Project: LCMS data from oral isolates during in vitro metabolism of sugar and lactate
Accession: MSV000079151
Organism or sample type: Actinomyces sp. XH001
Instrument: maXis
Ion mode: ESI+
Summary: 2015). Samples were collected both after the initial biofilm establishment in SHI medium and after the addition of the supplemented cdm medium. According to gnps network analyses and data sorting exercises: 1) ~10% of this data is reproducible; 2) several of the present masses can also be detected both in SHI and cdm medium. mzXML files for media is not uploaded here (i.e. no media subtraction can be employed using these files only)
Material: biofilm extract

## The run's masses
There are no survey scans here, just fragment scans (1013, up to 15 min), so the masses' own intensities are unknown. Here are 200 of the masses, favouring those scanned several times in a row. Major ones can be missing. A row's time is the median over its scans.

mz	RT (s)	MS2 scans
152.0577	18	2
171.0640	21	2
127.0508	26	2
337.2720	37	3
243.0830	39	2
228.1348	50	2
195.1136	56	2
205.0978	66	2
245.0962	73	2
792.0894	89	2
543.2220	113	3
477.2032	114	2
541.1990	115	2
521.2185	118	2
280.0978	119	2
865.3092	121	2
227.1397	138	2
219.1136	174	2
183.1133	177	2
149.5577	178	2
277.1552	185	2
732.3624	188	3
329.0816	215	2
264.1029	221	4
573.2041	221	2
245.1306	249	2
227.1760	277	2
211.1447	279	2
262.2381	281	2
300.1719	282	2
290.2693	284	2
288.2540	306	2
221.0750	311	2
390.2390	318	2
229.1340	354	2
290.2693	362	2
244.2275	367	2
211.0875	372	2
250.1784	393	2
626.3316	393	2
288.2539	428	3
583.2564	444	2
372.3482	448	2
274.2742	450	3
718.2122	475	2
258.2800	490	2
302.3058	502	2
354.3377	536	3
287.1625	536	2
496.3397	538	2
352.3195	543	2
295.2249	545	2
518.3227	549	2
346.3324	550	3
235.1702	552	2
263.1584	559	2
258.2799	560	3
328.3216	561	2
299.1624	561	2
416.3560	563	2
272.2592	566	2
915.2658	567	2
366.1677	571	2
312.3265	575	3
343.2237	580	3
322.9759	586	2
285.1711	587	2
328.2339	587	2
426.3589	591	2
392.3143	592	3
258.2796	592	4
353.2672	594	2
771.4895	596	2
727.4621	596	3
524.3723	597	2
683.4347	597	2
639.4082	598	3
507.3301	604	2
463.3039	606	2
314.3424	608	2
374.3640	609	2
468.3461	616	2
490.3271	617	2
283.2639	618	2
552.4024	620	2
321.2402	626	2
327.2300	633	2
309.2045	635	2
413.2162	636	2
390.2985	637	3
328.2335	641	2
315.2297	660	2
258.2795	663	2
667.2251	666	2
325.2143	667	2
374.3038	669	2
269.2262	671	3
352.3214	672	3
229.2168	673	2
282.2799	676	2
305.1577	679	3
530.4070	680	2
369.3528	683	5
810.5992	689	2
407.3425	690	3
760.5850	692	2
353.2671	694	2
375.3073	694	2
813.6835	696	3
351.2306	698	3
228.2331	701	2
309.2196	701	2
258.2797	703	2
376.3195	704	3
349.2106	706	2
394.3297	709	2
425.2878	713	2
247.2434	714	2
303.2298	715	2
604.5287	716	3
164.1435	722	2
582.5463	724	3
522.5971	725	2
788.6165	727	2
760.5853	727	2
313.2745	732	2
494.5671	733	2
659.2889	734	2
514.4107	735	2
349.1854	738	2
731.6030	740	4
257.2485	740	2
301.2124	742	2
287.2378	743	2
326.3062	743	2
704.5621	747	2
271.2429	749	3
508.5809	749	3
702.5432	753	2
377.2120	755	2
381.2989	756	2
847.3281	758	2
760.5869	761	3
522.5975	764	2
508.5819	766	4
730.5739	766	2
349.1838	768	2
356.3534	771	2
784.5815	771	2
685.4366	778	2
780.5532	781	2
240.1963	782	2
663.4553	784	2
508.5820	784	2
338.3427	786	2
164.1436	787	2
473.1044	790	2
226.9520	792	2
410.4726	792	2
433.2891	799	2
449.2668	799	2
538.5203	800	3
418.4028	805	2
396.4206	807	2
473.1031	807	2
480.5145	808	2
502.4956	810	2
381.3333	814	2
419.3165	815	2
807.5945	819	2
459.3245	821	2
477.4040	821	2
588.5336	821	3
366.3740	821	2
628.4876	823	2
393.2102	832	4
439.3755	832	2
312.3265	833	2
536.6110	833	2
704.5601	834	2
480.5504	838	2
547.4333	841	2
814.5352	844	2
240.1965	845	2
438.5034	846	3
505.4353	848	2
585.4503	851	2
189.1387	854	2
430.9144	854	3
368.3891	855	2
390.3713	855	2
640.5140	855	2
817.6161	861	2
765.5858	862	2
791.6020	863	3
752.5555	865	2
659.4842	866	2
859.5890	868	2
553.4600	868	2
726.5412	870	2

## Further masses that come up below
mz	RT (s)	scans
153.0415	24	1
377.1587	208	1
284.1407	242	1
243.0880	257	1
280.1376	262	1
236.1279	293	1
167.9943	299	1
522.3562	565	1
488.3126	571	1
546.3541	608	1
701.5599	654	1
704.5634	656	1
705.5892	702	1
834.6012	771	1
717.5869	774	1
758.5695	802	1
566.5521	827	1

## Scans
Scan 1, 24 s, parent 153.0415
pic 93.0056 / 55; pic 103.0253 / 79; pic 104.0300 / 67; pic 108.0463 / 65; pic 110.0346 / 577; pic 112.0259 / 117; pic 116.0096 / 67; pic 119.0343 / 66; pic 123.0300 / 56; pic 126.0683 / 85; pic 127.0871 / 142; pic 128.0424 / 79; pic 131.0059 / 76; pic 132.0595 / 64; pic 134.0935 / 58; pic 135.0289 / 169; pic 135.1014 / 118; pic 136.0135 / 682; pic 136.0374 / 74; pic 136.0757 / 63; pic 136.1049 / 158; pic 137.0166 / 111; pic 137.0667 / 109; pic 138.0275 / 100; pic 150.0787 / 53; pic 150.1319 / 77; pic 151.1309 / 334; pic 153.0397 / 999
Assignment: Tentatively Oxypurinol, O=c1nc2[nH][nH]cc-2c(=O)[nH]1 (C5H4N4O2, [M+H]+).
Fragment ions: 153.0397 = precursor | 135.0289 = C5H3N4O+ (H2O lost) | 123.0300 = C4H3N4O+ (CH2O lost) | 110.0346 = C4H4N3O+ (HNCO lost)
Candidates for C5H4N4O2 [M+H]+, with the chance of each: Oxypurinol, O=c1nc2[nH][nH]cc-2c(=O)[nH]1, p=0.57 | 3-hydroxy-7H-purin-6-one, O=c1ncn(O)c2nc[nH]c12, p=0.06 | something else, p=0.37

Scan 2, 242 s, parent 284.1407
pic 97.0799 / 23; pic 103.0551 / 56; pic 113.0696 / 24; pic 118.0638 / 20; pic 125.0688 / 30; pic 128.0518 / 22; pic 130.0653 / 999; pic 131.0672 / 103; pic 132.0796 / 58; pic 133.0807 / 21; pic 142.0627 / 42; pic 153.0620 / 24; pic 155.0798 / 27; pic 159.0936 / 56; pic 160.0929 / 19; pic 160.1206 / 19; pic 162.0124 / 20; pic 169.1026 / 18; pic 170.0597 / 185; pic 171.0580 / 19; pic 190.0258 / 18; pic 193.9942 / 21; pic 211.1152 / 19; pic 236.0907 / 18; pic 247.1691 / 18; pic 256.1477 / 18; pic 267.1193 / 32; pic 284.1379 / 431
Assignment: [M+H]+ of C16H17N3O2. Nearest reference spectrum cyclo(L-Trp-L-Pro), O=C1NC(Cc2c[nH]c3ccccc23)C(=O)N2CCCC12; the fit is partial, so an isomer is as likely.
Fragment ions: 284.1379 = precursor | 170.0597 = C11H8NO+ | 155.0798 = C7H11N2O2+ | 132.0796 = C9H10N+ | 130.0653 = C9H8N+ | 125.0688 = C6H9N2O+ | 103.0551 = C8H7+

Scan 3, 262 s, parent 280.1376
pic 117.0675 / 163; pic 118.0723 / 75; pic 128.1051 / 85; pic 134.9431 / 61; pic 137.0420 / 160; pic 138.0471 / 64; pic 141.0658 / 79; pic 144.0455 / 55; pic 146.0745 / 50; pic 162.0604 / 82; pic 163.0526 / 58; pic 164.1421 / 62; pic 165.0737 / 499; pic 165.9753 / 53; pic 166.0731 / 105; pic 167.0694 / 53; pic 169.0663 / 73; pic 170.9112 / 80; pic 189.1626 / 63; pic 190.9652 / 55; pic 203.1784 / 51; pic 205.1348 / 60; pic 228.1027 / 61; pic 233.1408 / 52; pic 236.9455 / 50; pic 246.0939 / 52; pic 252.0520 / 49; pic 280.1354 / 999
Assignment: [M+H]+ of C15H21NO2S, probably 2-Methyl-4'-(methylthio)-2-morpholinopropiophenone, CSc1ccc(C(=O)C(C)(C)N2CCOCC2)cc1.
Fragment ions: 280.1354 = precursor | 246.0939 = C14H16NOS+ | 228.1027 = C11H18NO2S+ (C4H4 lost) | 189.1626 = C14H21+ (CHNO2S lost) | 165.0737 = C10H13S+ | 164.1421 = C11H18N+ | 144.0455 = C9H6NO+ | 137.0420 = C8H9S+ | 128.1051 = C7H14NO+ from *C(C)(C)N1CCOCC1
Candidates for C15H21NO2S [M+H]+, with the chance of each: 2-Methyl-4'-(methylthio)-2-morpholinopropiophenone, CSc1ccc(C(=O)C(C)(C)N2CCOCC2)cc1, p=0.83 | something else, p=0.17

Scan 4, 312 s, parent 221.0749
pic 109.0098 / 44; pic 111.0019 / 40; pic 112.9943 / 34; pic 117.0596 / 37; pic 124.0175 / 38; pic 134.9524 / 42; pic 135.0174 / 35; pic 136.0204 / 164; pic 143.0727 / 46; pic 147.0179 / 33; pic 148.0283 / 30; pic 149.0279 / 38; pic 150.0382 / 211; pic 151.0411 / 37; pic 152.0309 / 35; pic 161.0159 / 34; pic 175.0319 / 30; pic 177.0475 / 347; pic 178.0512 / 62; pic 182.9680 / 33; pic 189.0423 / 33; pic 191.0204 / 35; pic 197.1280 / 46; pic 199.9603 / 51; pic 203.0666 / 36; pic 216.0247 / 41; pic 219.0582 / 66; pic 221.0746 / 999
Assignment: Formula C11H12N2OS, ion [M+H]+. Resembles 2-(4-Morpholinyl)benzothiazole (c1ccc2sc(N3CCOCC3)nc2c1) but not peak for peak; possibly an isomer.
Fragment ions: 221.0746 = precursor | 177.0475 = C9H9N2S+ (C2H4O lost) | 175.0319 = C9H7N2S+ (C2H6O lost) | 161.0159 = C8H5N2S+ (C3H8O lost) | 150.0382 = C8H8NS+ (C3H5NO lost) | 136.0204 = C7H6NS+ (C4H7NO lost) | 109.0098 = C6H5S+

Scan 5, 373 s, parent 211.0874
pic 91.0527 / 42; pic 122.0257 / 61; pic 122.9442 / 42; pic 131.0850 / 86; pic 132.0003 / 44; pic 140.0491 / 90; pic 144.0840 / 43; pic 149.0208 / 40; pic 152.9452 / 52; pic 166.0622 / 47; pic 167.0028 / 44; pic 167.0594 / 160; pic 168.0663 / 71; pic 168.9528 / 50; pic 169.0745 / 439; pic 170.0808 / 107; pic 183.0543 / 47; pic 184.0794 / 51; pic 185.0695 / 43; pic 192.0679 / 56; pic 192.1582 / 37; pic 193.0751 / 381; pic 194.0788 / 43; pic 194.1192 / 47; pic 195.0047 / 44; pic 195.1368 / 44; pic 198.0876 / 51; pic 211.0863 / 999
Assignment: [M+H]+ of C13H10N2O, probably 1-acetyl beta carboline, CC(=O)c1nccc2c1[nH]c1ccccc12.
Fragment ions: 211.0863 = precursor | 193.0751 = C13H9N2+ (H2O lost) | 185.0695 = C11H9N2O+ (C2H2 lost) | 183.0543 = C11H7N2O+ (C2H4 lost) | 169.0745 = C11H9N2+ (C2H2O lost) | 167.0594 = C11H7N2+ (C2H4O lost) | 140.0491 = C10H6N+ (C3H5NO lost) | 91.0527 = C7H7+
Candidates for C13H10N2O [M+H]+, with the chance of each: 1-acetyl beta carboline, CC(=O)c1nccc2c1[nH]c1ccccc12, p=0.88 | something else, p=0.12

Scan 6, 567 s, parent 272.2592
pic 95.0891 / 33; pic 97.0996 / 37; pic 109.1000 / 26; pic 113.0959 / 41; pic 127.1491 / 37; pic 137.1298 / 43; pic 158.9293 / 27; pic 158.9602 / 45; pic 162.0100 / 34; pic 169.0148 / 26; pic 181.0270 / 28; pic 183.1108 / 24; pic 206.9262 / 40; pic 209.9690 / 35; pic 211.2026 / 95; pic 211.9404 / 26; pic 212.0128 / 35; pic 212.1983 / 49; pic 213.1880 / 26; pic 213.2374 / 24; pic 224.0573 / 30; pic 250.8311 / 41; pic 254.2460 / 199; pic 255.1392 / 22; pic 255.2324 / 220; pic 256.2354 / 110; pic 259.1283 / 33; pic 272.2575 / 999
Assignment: Tentatively Myristoyl Ethanolamide, CCCCCCCCCCCCCC(=O)NCCO or a related isomer (C16H33NO2, [M+H]+).

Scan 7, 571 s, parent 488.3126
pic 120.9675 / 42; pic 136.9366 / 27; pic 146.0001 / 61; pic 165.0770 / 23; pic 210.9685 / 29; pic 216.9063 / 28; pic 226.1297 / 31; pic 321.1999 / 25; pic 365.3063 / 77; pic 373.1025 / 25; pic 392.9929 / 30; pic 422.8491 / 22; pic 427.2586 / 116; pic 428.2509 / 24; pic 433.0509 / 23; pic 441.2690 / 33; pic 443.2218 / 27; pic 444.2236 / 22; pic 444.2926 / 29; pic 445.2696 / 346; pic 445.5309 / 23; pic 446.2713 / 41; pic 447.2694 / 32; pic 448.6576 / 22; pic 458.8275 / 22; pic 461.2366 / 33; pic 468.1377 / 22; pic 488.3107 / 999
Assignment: A weak lead: LPE O-18:1, C23H48NO6P, [M+Na]+.
Fragment ions: 488.3107 = precursor | 445.2696 = C21H43NaO6P+ (C2H5N lost) | 441.2690 = C22H43NaO5P+ (CH5NO lost) | 428.2509 = C20H40NNaO5P+ (C3H8O lost) | 427.2586 = C21H41NaO5P+ (C2H7NO lost) | 146.0001 = C4H5NO3P+ | 120.9675 = C2H2O4P+

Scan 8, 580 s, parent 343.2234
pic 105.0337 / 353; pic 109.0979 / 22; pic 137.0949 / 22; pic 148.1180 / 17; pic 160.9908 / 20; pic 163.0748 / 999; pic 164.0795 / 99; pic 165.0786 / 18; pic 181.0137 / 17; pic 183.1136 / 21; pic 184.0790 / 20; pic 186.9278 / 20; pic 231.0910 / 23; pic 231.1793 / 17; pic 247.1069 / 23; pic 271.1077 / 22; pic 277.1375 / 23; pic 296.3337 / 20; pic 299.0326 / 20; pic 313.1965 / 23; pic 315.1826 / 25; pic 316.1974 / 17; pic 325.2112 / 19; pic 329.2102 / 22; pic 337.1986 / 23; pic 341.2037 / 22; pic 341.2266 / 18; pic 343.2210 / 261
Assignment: Tentatively Grindelic acid, CC1=CCC2C(C)(C)CCCC2(C)C12CCC(C)(CC(=O)O)O2 (C20H32O3, [M+Na]+). This scan alone may not settle the call.
Fragment ions: 343.2210 = precursor | 163.0748 = C10H11O2+ | 105.0337 = C7H5O+
Candidates for C20H32O3 [M+Na]+, with the chance of each: Grindelic acid, CC1=CCC2C(C)(C)CCCC2(C)C12CCC(C)(CC(=O)O)O2, p=0.56 | something else, p=0.44

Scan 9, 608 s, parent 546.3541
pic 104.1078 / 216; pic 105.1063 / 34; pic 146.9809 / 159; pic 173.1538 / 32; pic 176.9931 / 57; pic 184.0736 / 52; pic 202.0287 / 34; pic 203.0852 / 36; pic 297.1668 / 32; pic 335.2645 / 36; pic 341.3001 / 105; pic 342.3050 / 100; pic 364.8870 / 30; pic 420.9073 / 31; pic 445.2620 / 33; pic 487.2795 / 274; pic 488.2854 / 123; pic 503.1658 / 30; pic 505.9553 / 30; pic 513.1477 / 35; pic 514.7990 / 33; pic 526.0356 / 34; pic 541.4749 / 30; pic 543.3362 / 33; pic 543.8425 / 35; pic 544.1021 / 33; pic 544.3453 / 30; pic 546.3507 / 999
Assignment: A weak lead: LPC 18:0, C26H54NO7P, [M+Na]+.
Fragment ions: 546.3507 = precursor | 487.2795 = C23H45NaO7P+ (C3H9N lost) | 173.1538 = C10H21O2+ | 146.9809 = C2H5NaO4P+ | 104.1078 = C5H14NO+

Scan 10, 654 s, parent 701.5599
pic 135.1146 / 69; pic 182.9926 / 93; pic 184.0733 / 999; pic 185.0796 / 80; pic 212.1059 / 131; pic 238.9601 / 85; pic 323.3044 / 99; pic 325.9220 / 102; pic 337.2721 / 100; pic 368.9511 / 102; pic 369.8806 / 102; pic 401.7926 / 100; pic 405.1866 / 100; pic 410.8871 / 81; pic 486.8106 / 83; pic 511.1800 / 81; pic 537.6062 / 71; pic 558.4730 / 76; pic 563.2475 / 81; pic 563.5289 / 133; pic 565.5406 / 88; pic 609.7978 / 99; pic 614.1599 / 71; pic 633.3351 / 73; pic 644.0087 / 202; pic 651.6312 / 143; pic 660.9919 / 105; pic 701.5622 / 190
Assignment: sphingomyelin; SM 34:2;O2; C39H77N2O6P; [M+H]+.
Fragment ions: 701.5622 = precursor | 537.6062 = C36H77N2+ | 323.3044 = C20H39N2O+

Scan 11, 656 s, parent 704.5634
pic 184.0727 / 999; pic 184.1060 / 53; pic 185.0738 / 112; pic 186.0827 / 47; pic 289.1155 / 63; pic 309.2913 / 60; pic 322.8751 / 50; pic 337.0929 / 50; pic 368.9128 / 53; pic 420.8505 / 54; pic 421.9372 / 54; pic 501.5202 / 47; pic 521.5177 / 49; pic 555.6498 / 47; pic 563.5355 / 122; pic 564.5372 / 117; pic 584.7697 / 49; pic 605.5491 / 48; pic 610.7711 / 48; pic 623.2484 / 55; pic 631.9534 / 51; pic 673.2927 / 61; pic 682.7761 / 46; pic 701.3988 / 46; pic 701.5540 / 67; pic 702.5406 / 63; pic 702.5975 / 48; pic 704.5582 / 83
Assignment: ether phosphatidylcholine; PC O-31:1; C39H78NO7P; [M+H]+.
Fragment ions: 704.5582 = precursor | 605.5491 = C39H73O4+ | 564.5372 = C36H70NO3+ | 563.5355 = C37H71O3+ | 184.0727 = C5H15NO4P+

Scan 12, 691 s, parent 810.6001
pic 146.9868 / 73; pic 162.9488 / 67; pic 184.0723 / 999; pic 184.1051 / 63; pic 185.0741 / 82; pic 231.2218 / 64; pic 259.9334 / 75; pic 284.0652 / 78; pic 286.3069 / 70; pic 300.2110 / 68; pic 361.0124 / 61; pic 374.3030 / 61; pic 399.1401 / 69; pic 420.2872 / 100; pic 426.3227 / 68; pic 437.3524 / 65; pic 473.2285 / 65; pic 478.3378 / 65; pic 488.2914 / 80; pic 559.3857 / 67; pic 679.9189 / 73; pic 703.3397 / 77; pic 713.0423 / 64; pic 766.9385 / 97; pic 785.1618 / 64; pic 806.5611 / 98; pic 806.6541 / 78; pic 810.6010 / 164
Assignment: Probably PC 38:4, C46H84NO8P, as [M+H]+.
Fragment ions: 810.6010 = precursor | 473.2285 = C23H38O8P+ | 374.3030 = C24H40NO2+ | 286.3069 = C18H40NO+ | 184.0723 = C5H15NO4P+

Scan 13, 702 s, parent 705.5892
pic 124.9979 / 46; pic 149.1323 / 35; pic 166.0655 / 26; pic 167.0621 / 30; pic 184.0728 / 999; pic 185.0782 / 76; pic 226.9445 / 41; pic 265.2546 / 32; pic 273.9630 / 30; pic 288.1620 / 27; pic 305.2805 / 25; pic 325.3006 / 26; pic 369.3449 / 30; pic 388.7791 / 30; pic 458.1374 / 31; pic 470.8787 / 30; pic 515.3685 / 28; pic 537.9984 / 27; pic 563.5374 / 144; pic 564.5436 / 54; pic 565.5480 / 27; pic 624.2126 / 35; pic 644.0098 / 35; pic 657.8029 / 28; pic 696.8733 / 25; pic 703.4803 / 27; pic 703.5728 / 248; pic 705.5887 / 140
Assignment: Lipid: SM 34:0;O2 (C39H81N2O6P, [M+H]+).
Fragment ions: 705.5887 = precursor | 184.0728 = C5H15NO4P+

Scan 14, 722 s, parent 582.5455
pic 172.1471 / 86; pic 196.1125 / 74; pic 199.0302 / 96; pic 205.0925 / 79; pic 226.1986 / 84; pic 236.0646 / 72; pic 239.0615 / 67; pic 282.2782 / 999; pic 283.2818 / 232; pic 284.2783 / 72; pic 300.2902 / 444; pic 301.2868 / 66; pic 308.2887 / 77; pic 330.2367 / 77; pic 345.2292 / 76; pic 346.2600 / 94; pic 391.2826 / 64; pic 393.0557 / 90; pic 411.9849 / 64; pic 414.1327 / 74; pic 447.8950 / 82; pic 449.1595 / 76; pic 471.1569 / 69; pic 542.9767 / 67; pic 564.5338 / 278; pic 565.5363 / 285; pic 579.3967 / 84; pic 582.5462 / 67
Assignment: Probably Cer 36:1;O3, C36H71NO4, as [M+H]+.
Fragment ions: 582.5462 = precursor | 564.5338 = C36H70NO3+ (H2O lost) | 301.2868 = C22H37+ | 300.2902 = C18H38NO2+ | 282.2782 = C18H36NO+

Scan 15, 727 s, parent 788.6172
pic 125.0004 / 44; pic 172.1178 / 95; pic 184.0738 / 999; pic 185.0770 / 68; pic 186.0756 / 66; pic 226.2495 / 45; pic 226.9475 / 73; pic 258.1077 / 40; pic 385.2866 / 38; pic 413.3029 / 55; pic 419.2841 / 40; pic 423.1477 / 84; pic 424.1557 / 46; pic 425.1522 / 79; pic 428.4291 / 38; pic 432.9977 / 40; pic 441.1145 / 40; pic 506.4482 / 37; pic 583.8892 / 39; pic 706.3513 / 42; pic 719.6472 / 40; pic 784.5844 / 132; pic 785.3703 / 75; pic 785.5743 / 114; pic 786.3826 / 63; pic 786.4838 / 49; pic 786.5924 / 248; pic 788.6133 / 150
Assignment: Fragments are those of a phosphatidylcholine. Mass fits PC 36:1, C44H86NO8P, as [M+H]+.
Fragment ions: 788.6133 = precursor | 258.1077 = C8H21NO6P+ | 125.0004 = C2H6O4P+

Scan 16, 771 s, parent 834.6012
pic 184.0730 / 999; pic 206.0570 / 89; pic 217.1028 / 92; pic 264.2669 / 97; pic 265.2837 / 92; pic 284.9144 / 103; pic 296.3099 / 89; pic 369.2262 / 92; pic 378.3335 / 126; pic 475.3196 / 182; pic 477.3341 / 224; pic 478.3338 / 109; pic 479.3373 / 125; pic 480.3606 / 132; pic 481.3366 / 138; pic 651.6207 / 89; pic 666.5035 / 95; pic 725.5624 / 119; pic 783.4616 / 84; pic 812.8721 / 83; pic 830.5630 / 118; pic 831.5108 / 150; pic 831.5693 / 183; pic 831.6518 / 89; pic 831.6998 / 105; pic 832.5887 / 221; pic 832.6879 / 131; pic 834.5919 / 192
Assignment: Level 3: PC 40:6 | C48H84NO8P | [M+H]+.
Fragment ions: 834.5919 = precursor | 480.3606 = C28H51NO3P+ | 477.3341 = C25H50O6P+ | 475.3196 = C25H48O6P+ | 378.3335 = C24H44NO2+ | 264.2669 = C18H34N+ | 217.1028 = C17H13+ | 206.0570 = C7H13NO4P+ | 184.0730 = C5H15NO4P+

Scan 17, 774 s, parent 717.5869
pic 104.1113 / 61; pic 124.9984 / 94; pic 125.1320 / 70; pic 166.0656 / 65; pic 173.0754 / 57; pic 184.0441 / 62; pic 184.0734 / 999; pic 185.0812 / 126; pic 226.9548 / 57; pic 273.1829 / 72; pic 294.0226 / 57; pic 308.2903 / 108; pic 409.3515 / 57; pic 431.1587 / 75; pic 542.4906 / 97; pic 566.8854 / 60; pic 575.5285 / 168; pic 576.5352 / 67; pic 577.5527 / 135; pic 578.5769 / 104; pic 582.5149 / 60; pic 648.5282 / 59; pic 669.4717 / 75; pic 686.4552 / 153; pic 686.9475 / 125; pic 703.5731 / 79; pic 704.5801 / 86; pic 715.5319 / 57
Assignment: A weak lead: SM 35:1;O2, C40H81N2O6P, [M+H]+.
Fragment ions: 703.5731 = C39H80N2O6P+ (CH2 lost) | 648.5282 = C36H75NO6P+ (C4H7N lost) | 576.5352 = C37H70NO3+ | 409.3515 = C21H50N2O3P+ | 166.0656 = C12H8N+ | 125.1320 = C9H17+

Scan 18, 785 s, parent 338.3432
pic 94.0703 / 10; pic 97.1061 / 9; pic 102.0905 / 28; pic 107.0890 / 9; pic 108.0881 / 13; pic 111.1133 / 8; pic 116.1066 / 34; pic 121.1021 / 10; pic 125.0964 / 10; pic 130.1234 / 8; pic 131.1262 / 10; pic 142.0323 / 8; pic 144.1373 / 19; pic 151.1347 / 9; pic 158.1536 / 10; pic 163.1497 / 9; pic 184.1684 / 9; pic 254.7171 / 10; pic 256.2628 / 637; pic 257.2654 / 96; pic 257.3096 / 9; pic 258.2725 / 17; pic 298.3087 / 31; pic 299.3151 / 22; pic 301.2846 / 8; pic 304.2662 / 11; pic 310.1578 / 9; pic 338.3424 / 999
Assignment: [M+H]+ of C22H43NO; probably N-cyclohexylhexadecanamide, CCCCCCCCCCCCCCCC(=O)NC1CCCCC1 or a near isomer.
Fragment ions: 338.3424 = precursor | 298.3087 = C19H40NO+ (C3H4 lost) | 256.2628 = C16H34NO+ (C6H10 lost) | 116.1066 = C6H14NO+ | 102.0905 = C5H12NO+

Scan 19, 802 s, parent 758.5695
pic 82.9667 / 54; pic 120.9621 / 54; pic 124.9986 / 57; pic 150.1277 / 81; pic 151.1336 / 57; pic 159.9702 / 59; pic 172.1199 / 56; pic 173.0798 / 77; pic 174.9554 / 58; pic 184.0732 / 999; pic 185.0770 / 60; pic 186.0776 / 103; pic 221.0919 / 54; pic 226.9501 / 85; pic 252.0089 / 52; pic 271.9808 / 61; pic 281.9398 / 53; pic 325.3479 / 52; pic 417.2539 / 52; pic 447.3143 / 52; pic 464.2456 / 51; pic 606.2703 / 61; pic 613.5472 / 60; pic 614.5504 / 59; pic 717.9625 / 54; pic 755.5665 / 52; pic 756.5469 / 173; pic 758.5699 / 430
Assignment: PC 34:2, C42H80NO8P, [M+H]+; phosphatidylcholine by its class-specific fragments.
Fragment ions: 758.5699 = precursor | 614.5504 = C40H72NO3+ | 325.3479 = C22H45O+ | 221.0919 = C9H18O4P+ | 173.0798 = C8H13O4+ | 150.1277 = C10H16N+ | 124.9986 = C2H6O4P+

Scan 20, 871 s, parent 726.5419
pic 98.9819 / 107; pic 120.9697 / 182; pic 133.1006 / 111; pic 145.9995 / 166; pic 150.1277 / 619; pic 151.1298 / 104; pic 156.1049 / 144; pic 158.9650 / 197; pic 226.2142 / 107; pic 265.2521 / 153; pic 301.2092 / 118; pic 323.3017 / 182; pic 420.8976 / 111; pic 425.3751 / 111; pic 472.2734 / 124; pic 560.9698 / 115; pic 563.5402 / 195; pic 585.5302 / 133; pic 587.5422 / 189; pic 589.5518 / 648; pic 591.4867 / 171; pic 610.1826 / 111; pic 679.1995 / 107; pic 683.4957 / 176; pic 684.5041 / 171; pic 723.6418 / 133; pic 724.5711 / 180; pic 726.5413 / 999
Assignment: Probably PE O-34:1, C39H78NO7P, as [M+Na]+. Another ion of the same compound would help confirm this.
Fragment ions: 726.5413 = precursor | 683.4957 = C37H73NaO7P+ (C2H5N lost) | 589.5518 = C37H74NaO3+ | 587.5422 = C37H72NaO3+ | 472.2734 = C22H44NNaO6P+ | 226.2142 = C14H28NO+ | 150.1277 = C10H16N+ | 145.9995 = C4H5NO3P+ | 133.1006 = C10H13+ | 120.9697 = C2H2O4P+

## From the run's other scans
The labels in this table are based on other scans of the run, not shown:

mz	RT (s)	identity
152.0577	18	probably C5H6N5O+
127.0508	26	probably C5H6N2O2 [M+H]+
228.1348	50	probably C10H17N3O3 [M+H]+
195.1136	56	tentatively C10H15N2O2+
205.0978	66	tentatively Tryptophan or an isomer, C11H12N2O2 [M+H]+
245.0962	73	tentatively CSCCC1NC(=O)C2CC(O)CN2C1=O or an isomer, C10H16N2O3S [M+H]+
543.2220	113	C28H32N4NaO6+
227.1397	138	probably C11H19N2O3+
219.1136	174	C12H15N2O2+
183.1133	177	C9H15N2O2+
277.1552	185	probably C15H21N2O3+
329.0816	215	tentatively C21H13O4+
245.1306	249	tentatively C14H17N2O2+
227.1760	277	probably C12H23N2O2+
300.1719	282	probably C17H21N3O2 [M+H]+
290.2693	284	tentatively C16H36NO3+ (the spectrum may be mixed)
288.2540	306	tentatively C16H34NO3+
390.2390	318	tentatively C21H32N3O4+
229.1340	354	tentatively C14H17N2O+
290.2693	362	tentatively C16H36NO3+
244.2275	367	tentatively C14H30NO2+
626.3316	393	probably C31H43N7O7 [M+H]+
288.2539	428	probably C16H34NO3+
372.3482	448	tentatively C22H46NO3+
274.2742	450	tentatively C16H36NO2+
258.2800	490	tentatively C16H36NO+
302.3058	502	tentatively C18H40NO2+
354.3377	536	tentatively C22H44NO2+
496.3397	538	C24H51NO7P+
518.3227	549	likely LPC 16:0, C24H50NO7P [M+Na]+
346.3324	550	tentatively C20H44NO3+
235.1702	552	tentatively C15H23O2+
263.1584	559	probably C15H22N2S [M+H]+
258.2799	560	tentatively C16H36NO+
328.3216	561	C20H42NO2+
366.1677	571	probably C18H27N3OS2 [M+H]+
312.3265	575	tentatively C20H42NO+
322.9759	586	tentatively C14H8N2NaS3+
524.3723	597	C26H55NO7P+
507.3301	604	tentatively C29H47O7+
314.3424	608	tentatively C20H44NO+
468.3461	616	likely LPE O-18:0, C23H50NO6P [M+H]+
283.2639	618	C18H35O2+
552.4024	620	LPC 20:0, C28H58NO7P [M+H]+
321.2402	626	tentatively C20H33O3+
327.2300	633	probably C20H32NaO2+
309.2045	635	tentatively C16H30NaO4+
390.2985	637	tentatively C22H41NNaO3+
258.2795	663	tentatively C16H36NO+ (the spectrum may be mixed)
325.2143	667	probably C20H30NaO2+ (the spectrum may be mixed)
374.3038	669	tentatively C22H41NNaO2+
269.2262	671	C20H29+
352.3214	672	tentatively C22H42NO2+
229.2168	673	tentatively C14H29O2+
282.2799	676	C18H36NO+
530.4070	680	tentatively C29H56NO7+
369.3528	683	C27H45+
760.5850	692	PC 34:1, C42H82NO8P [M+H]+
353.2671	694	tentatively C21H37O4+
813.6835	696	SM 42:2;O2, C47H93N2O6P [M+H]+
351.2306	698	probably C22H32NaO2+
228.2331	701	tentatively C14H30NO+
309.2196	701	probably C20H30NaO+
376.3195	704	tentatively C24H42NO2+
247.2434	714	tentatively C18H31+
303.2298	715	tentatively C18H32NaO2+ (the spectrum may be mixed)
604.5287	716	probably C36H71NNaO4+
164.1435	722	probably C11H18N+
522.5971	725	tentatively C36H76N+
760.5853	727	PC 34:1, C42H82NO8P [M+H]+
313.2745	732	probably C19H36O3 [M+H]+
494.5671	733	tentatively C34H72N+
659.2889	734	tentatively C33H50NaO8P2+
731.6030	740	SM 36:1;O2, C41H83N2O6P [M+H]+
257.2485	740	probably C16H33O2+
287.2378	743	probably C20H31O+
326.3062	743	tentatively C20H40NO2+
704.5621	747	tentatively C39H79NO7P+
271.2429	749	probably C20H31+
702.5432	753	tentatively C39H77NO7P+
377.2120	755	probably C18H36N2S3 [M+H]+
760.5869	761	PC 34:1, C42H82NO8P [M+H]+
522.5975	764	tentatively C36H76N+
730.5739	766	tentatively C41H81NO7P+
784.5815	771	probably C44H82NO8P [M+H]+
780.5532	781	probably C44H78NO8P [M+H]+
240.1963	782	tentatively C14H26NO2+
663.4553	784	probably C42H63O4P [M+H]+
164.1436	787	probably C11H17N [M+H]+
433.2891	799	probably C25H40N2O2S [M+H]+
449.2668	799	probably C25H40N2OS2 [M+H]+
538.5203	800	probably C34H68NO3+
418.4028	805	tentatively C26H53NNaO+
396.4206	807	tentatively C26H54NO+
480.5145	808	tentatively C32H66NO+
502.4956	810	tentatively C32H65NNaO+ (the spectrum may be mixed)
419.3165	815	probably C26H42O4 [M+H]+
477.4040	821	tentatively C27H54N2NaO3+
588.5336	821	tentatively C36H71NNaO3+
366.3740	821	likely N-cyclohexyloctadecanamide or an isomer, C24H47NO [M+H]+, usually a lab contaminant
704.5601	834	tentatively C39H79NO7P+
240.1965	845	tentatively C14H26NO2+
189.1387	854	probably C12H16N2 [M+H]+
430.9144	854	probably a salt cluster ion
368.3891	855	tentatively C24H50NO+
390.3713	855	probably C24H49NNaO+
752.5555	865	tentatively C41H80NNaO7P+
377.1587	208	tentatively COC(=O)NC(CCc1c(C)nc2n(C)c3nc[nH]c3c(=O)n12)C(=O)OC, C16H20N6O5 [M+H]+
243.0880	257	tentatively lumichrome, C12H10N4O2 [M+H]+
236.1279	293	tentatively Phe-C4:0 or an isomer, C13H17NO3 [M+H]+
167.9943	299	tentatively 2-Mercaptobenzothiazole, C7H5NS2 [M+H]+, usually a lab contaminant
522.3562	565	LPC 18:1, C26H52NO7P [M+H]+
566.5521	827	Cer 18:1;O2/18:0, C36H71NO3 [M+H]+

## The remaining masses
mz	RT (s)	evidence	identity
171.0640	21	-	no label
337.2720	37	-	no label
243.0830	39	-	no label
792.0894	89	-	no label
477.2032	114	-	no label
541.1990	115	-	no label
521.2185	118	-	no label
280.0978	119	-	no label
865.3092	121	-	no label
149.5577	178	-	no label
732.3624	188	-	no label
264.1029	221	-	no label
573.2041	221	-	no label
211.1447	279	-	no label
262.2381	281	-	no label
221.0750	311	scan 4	tentatively 2-(4-Morpholinyl)benzothiazole or an isomer, C11H12N2OS [M+H]+, usually a lab contaminant
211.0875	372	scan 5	likely 1-acetyl beta carboline, C13H10N2O [M+H]+
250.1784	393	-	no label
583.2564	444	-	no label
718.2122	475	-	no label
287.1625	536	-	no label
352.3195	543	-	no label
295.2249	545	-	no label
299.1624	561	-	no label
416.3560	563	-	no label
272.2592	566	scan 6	tentatively Myristoyl Ethanolamide or an isomer, C16H33NO2 [M+H]+
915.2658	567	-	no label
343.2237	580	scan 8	tentatively Grindelic acid, C20H32O3 [M+Na]+
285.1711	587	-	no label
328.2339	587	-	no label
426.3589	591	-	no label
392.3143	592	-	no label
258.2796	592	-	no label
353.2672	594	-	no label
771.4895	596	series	probably an ethoxylated polymer, one of a series with steps of C2H4O
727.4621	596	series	probably an ethoxylated polymer, one of a series with steps of C2H4O
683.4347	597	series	probably an ethoxylated polymer, one of a series with steps of C2H4O
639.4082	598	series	probably an ethoxylated polymer, one of a series with steps of C2H4O
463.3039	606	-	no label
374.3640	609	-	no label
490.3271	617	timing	probably [M+Na]+ of the molecule that gives 468.3461 (likely LPE O-18:0)
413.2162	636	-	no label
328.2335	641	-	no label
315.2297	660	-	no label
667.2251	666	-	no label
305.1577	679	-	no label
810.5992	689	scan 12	likely PC 38:4, C46H84NO8P [M+H]+
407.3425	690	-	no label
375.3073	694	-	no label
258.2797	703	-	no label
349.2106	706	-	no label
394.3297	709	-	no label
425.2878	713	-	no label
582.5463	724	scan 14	likely Cer 36:1;O3, C36H71NO4 [M+H]+
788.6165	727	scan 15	PC 36:1, C44H86NO8P [M+H]+
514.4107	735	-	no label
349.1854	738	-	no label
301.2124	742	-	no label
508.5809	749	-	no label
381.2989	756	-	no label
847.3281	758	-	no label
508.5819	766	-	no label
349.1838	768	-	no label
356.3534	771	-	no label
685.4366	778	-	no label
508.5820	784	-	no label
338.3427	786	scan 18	likely N-cyclohexylhexadecanamide or an isomer, C22H43NO [M+H]+, usually a lab contaminant
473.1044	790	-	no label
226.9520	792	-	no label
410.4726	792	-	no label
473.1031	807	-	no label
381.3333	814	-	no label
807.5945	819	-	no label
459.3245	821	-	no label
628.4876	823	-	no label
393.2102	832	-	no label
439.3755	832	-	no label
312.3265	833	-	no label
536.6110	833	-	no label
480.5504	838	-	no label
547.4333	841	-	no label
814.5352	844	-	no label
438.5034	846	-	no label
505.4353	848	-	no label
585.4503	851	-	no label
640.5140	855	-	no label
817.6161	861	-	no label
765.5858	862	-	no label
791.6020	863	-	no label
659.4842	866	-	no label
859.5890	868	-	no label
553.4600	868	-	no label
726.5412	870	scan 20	likely PE O-34:1, C39H78NO7P [M+Na]+
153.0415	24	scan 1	tentatively Oxypurinol, C5H4N4O2 [M+H]+
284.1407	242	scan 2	tentatively cyclo(L-Trp-L-Pro) or an isomer, C16H17N3O2 [M+H]+
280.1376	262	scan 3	likely 2-Methyl-4'-(methylthio)-2-morpholinopropiophenone, C15H21NO2S [M+H]+, usually a lab contaminant
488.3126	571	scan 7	tentatively LPE O-18:1, C23H48NO6P [M+Na]+
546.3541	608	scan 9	tentatively LPC 18:0, C26H54NO7P [M+Na]+
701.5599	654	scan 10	SM 34:2;O2, C39H77N2O6P [M+H]+
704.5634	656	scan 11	PC O-31:1, C39H78NO7P [M+H]+
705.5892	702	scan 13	SM 34:0;O2, C39H81N2O6P [M+H]+
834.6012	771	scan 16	PC 40:6, C48H84NO8P [M+H]+
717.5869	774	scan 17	tentatively SM 35:1;O2, C40H81N2O6P [M+H]+
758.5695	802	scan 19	PC 34:2, C42H80NO8P [M+H]+

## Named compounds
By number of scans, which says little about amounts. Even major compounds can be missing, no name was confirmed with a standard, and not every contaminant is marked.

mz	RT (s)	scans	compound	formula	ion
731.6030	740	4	SM 36:1;O2	C41H83N2O6P	[M+H]+
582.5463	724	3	likely Cer 36:1;O3	C36H71NO4	[M+H]+
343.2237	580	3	tentatively Grindelic acid	C20H32O3	[M+Na]+
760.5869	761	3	PC 34:1	C42H82NO8P	[M+H]+
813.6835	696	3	SM 42:2;O2	C47H93N2O6P	[M+H]+
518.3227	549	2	likely LPC 16:0	C24H50NO7P	[M+Na]+
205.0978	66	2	tentatively Tryptophan or an isomer	C11H12N2O2	[M+H]+
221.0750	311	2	tentatively 2-(4-Morpholinyl)benzothiazole or an isomer, usually a lab contaminant	C11H12N2OS	[M+H]+
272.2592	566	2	tentatively Myristoyl Ethanolamide or an isomer	C16H33NO2	[M+H]+
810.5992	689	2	likely PC 38:4	C46H84NO8P	[M+H]+
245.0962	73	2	tentatively CSCCC1NC(=O)C2CC(O)CN2C1=O or an isomer	C10H16N2O3S	[M+H]+
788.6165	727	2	PC 36:1	C44H86NO8P	[M+H]+
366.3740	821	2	likely N-cyclohexyloctadecanamide or an isomer, usually a lab contaminant	C24H47NO	[M+H]+
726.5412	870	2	likely PE O-34:1	C39H78NO7P	[M+Na]+
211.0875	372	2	likely 1-acetyl beta carboline	C13H10N2O	[M+H]+
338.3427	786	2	likely N-cyclohexylhexadecanamide or an isomer, usually a lab contaminant	C22H43NO	[M+H]+
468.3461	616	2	likely LPE O-18:0	C23H50NO6P	[M+H]+
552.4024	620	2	LPC 20:0	C28H58NO7P	[M+H]+
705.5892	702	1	SM 34:0;O2	C39H81N2O6P	[M+H]+
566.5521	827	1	Cer 18:1;O2/18:0	C36H71NO3	[M+H]+
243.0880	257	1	tentatively lumichrome	C12H10N4O2	[M+H]+
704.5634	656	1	PC O-31:1	C39H78NO7P	[M+H]+
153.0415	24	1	tentatively Oxypurinol	C5H4N4O2	[M+H]+
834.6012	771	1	PC 40:6	C48H84NO8P	[M+H]+
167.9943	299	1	tentatively 2-Mercaptobenzothiazole, usually a lab contaminant	C7H5NS2	[M+H]+
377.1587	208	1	tentatively COC(=O)NC(CCc1c(C)nc2n(C)c3nc[nH]c3c(=O)n12)C(=O)OC	C16H20N6O5	[M+H]+
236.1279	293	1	tentatively Phe-C4:0 or an isomer	C13H17NO3	[M+H]+
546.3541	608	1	tentatively LPC 18:0	C26H54NO7P	[M+Na]+
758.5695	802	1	PC 34:2	C42H80NO8P	[M+H]+
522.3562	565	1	LPC 18:1	C26H52NO7P	[M+H]+
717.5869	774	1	tentatively SM 35:1;O2	C40H81N2O6P	[M+H]+
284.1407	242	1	tentatively cyclo(L-Trp-L-Pro) or an isomer	C16H17N3O2	[M+H]+
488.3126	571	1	tentatively LPE O-18:1	C23H48NO6P	[M+Na]+
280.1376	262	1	likely 2-Methyl-4'-(methylthio)-2-morpholinopropiophenone, usually a lab contaminant	C15H21NO2S	[M+H]+
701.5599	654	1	SM 34:2;O2	C39H77N2O6P	[M+H]+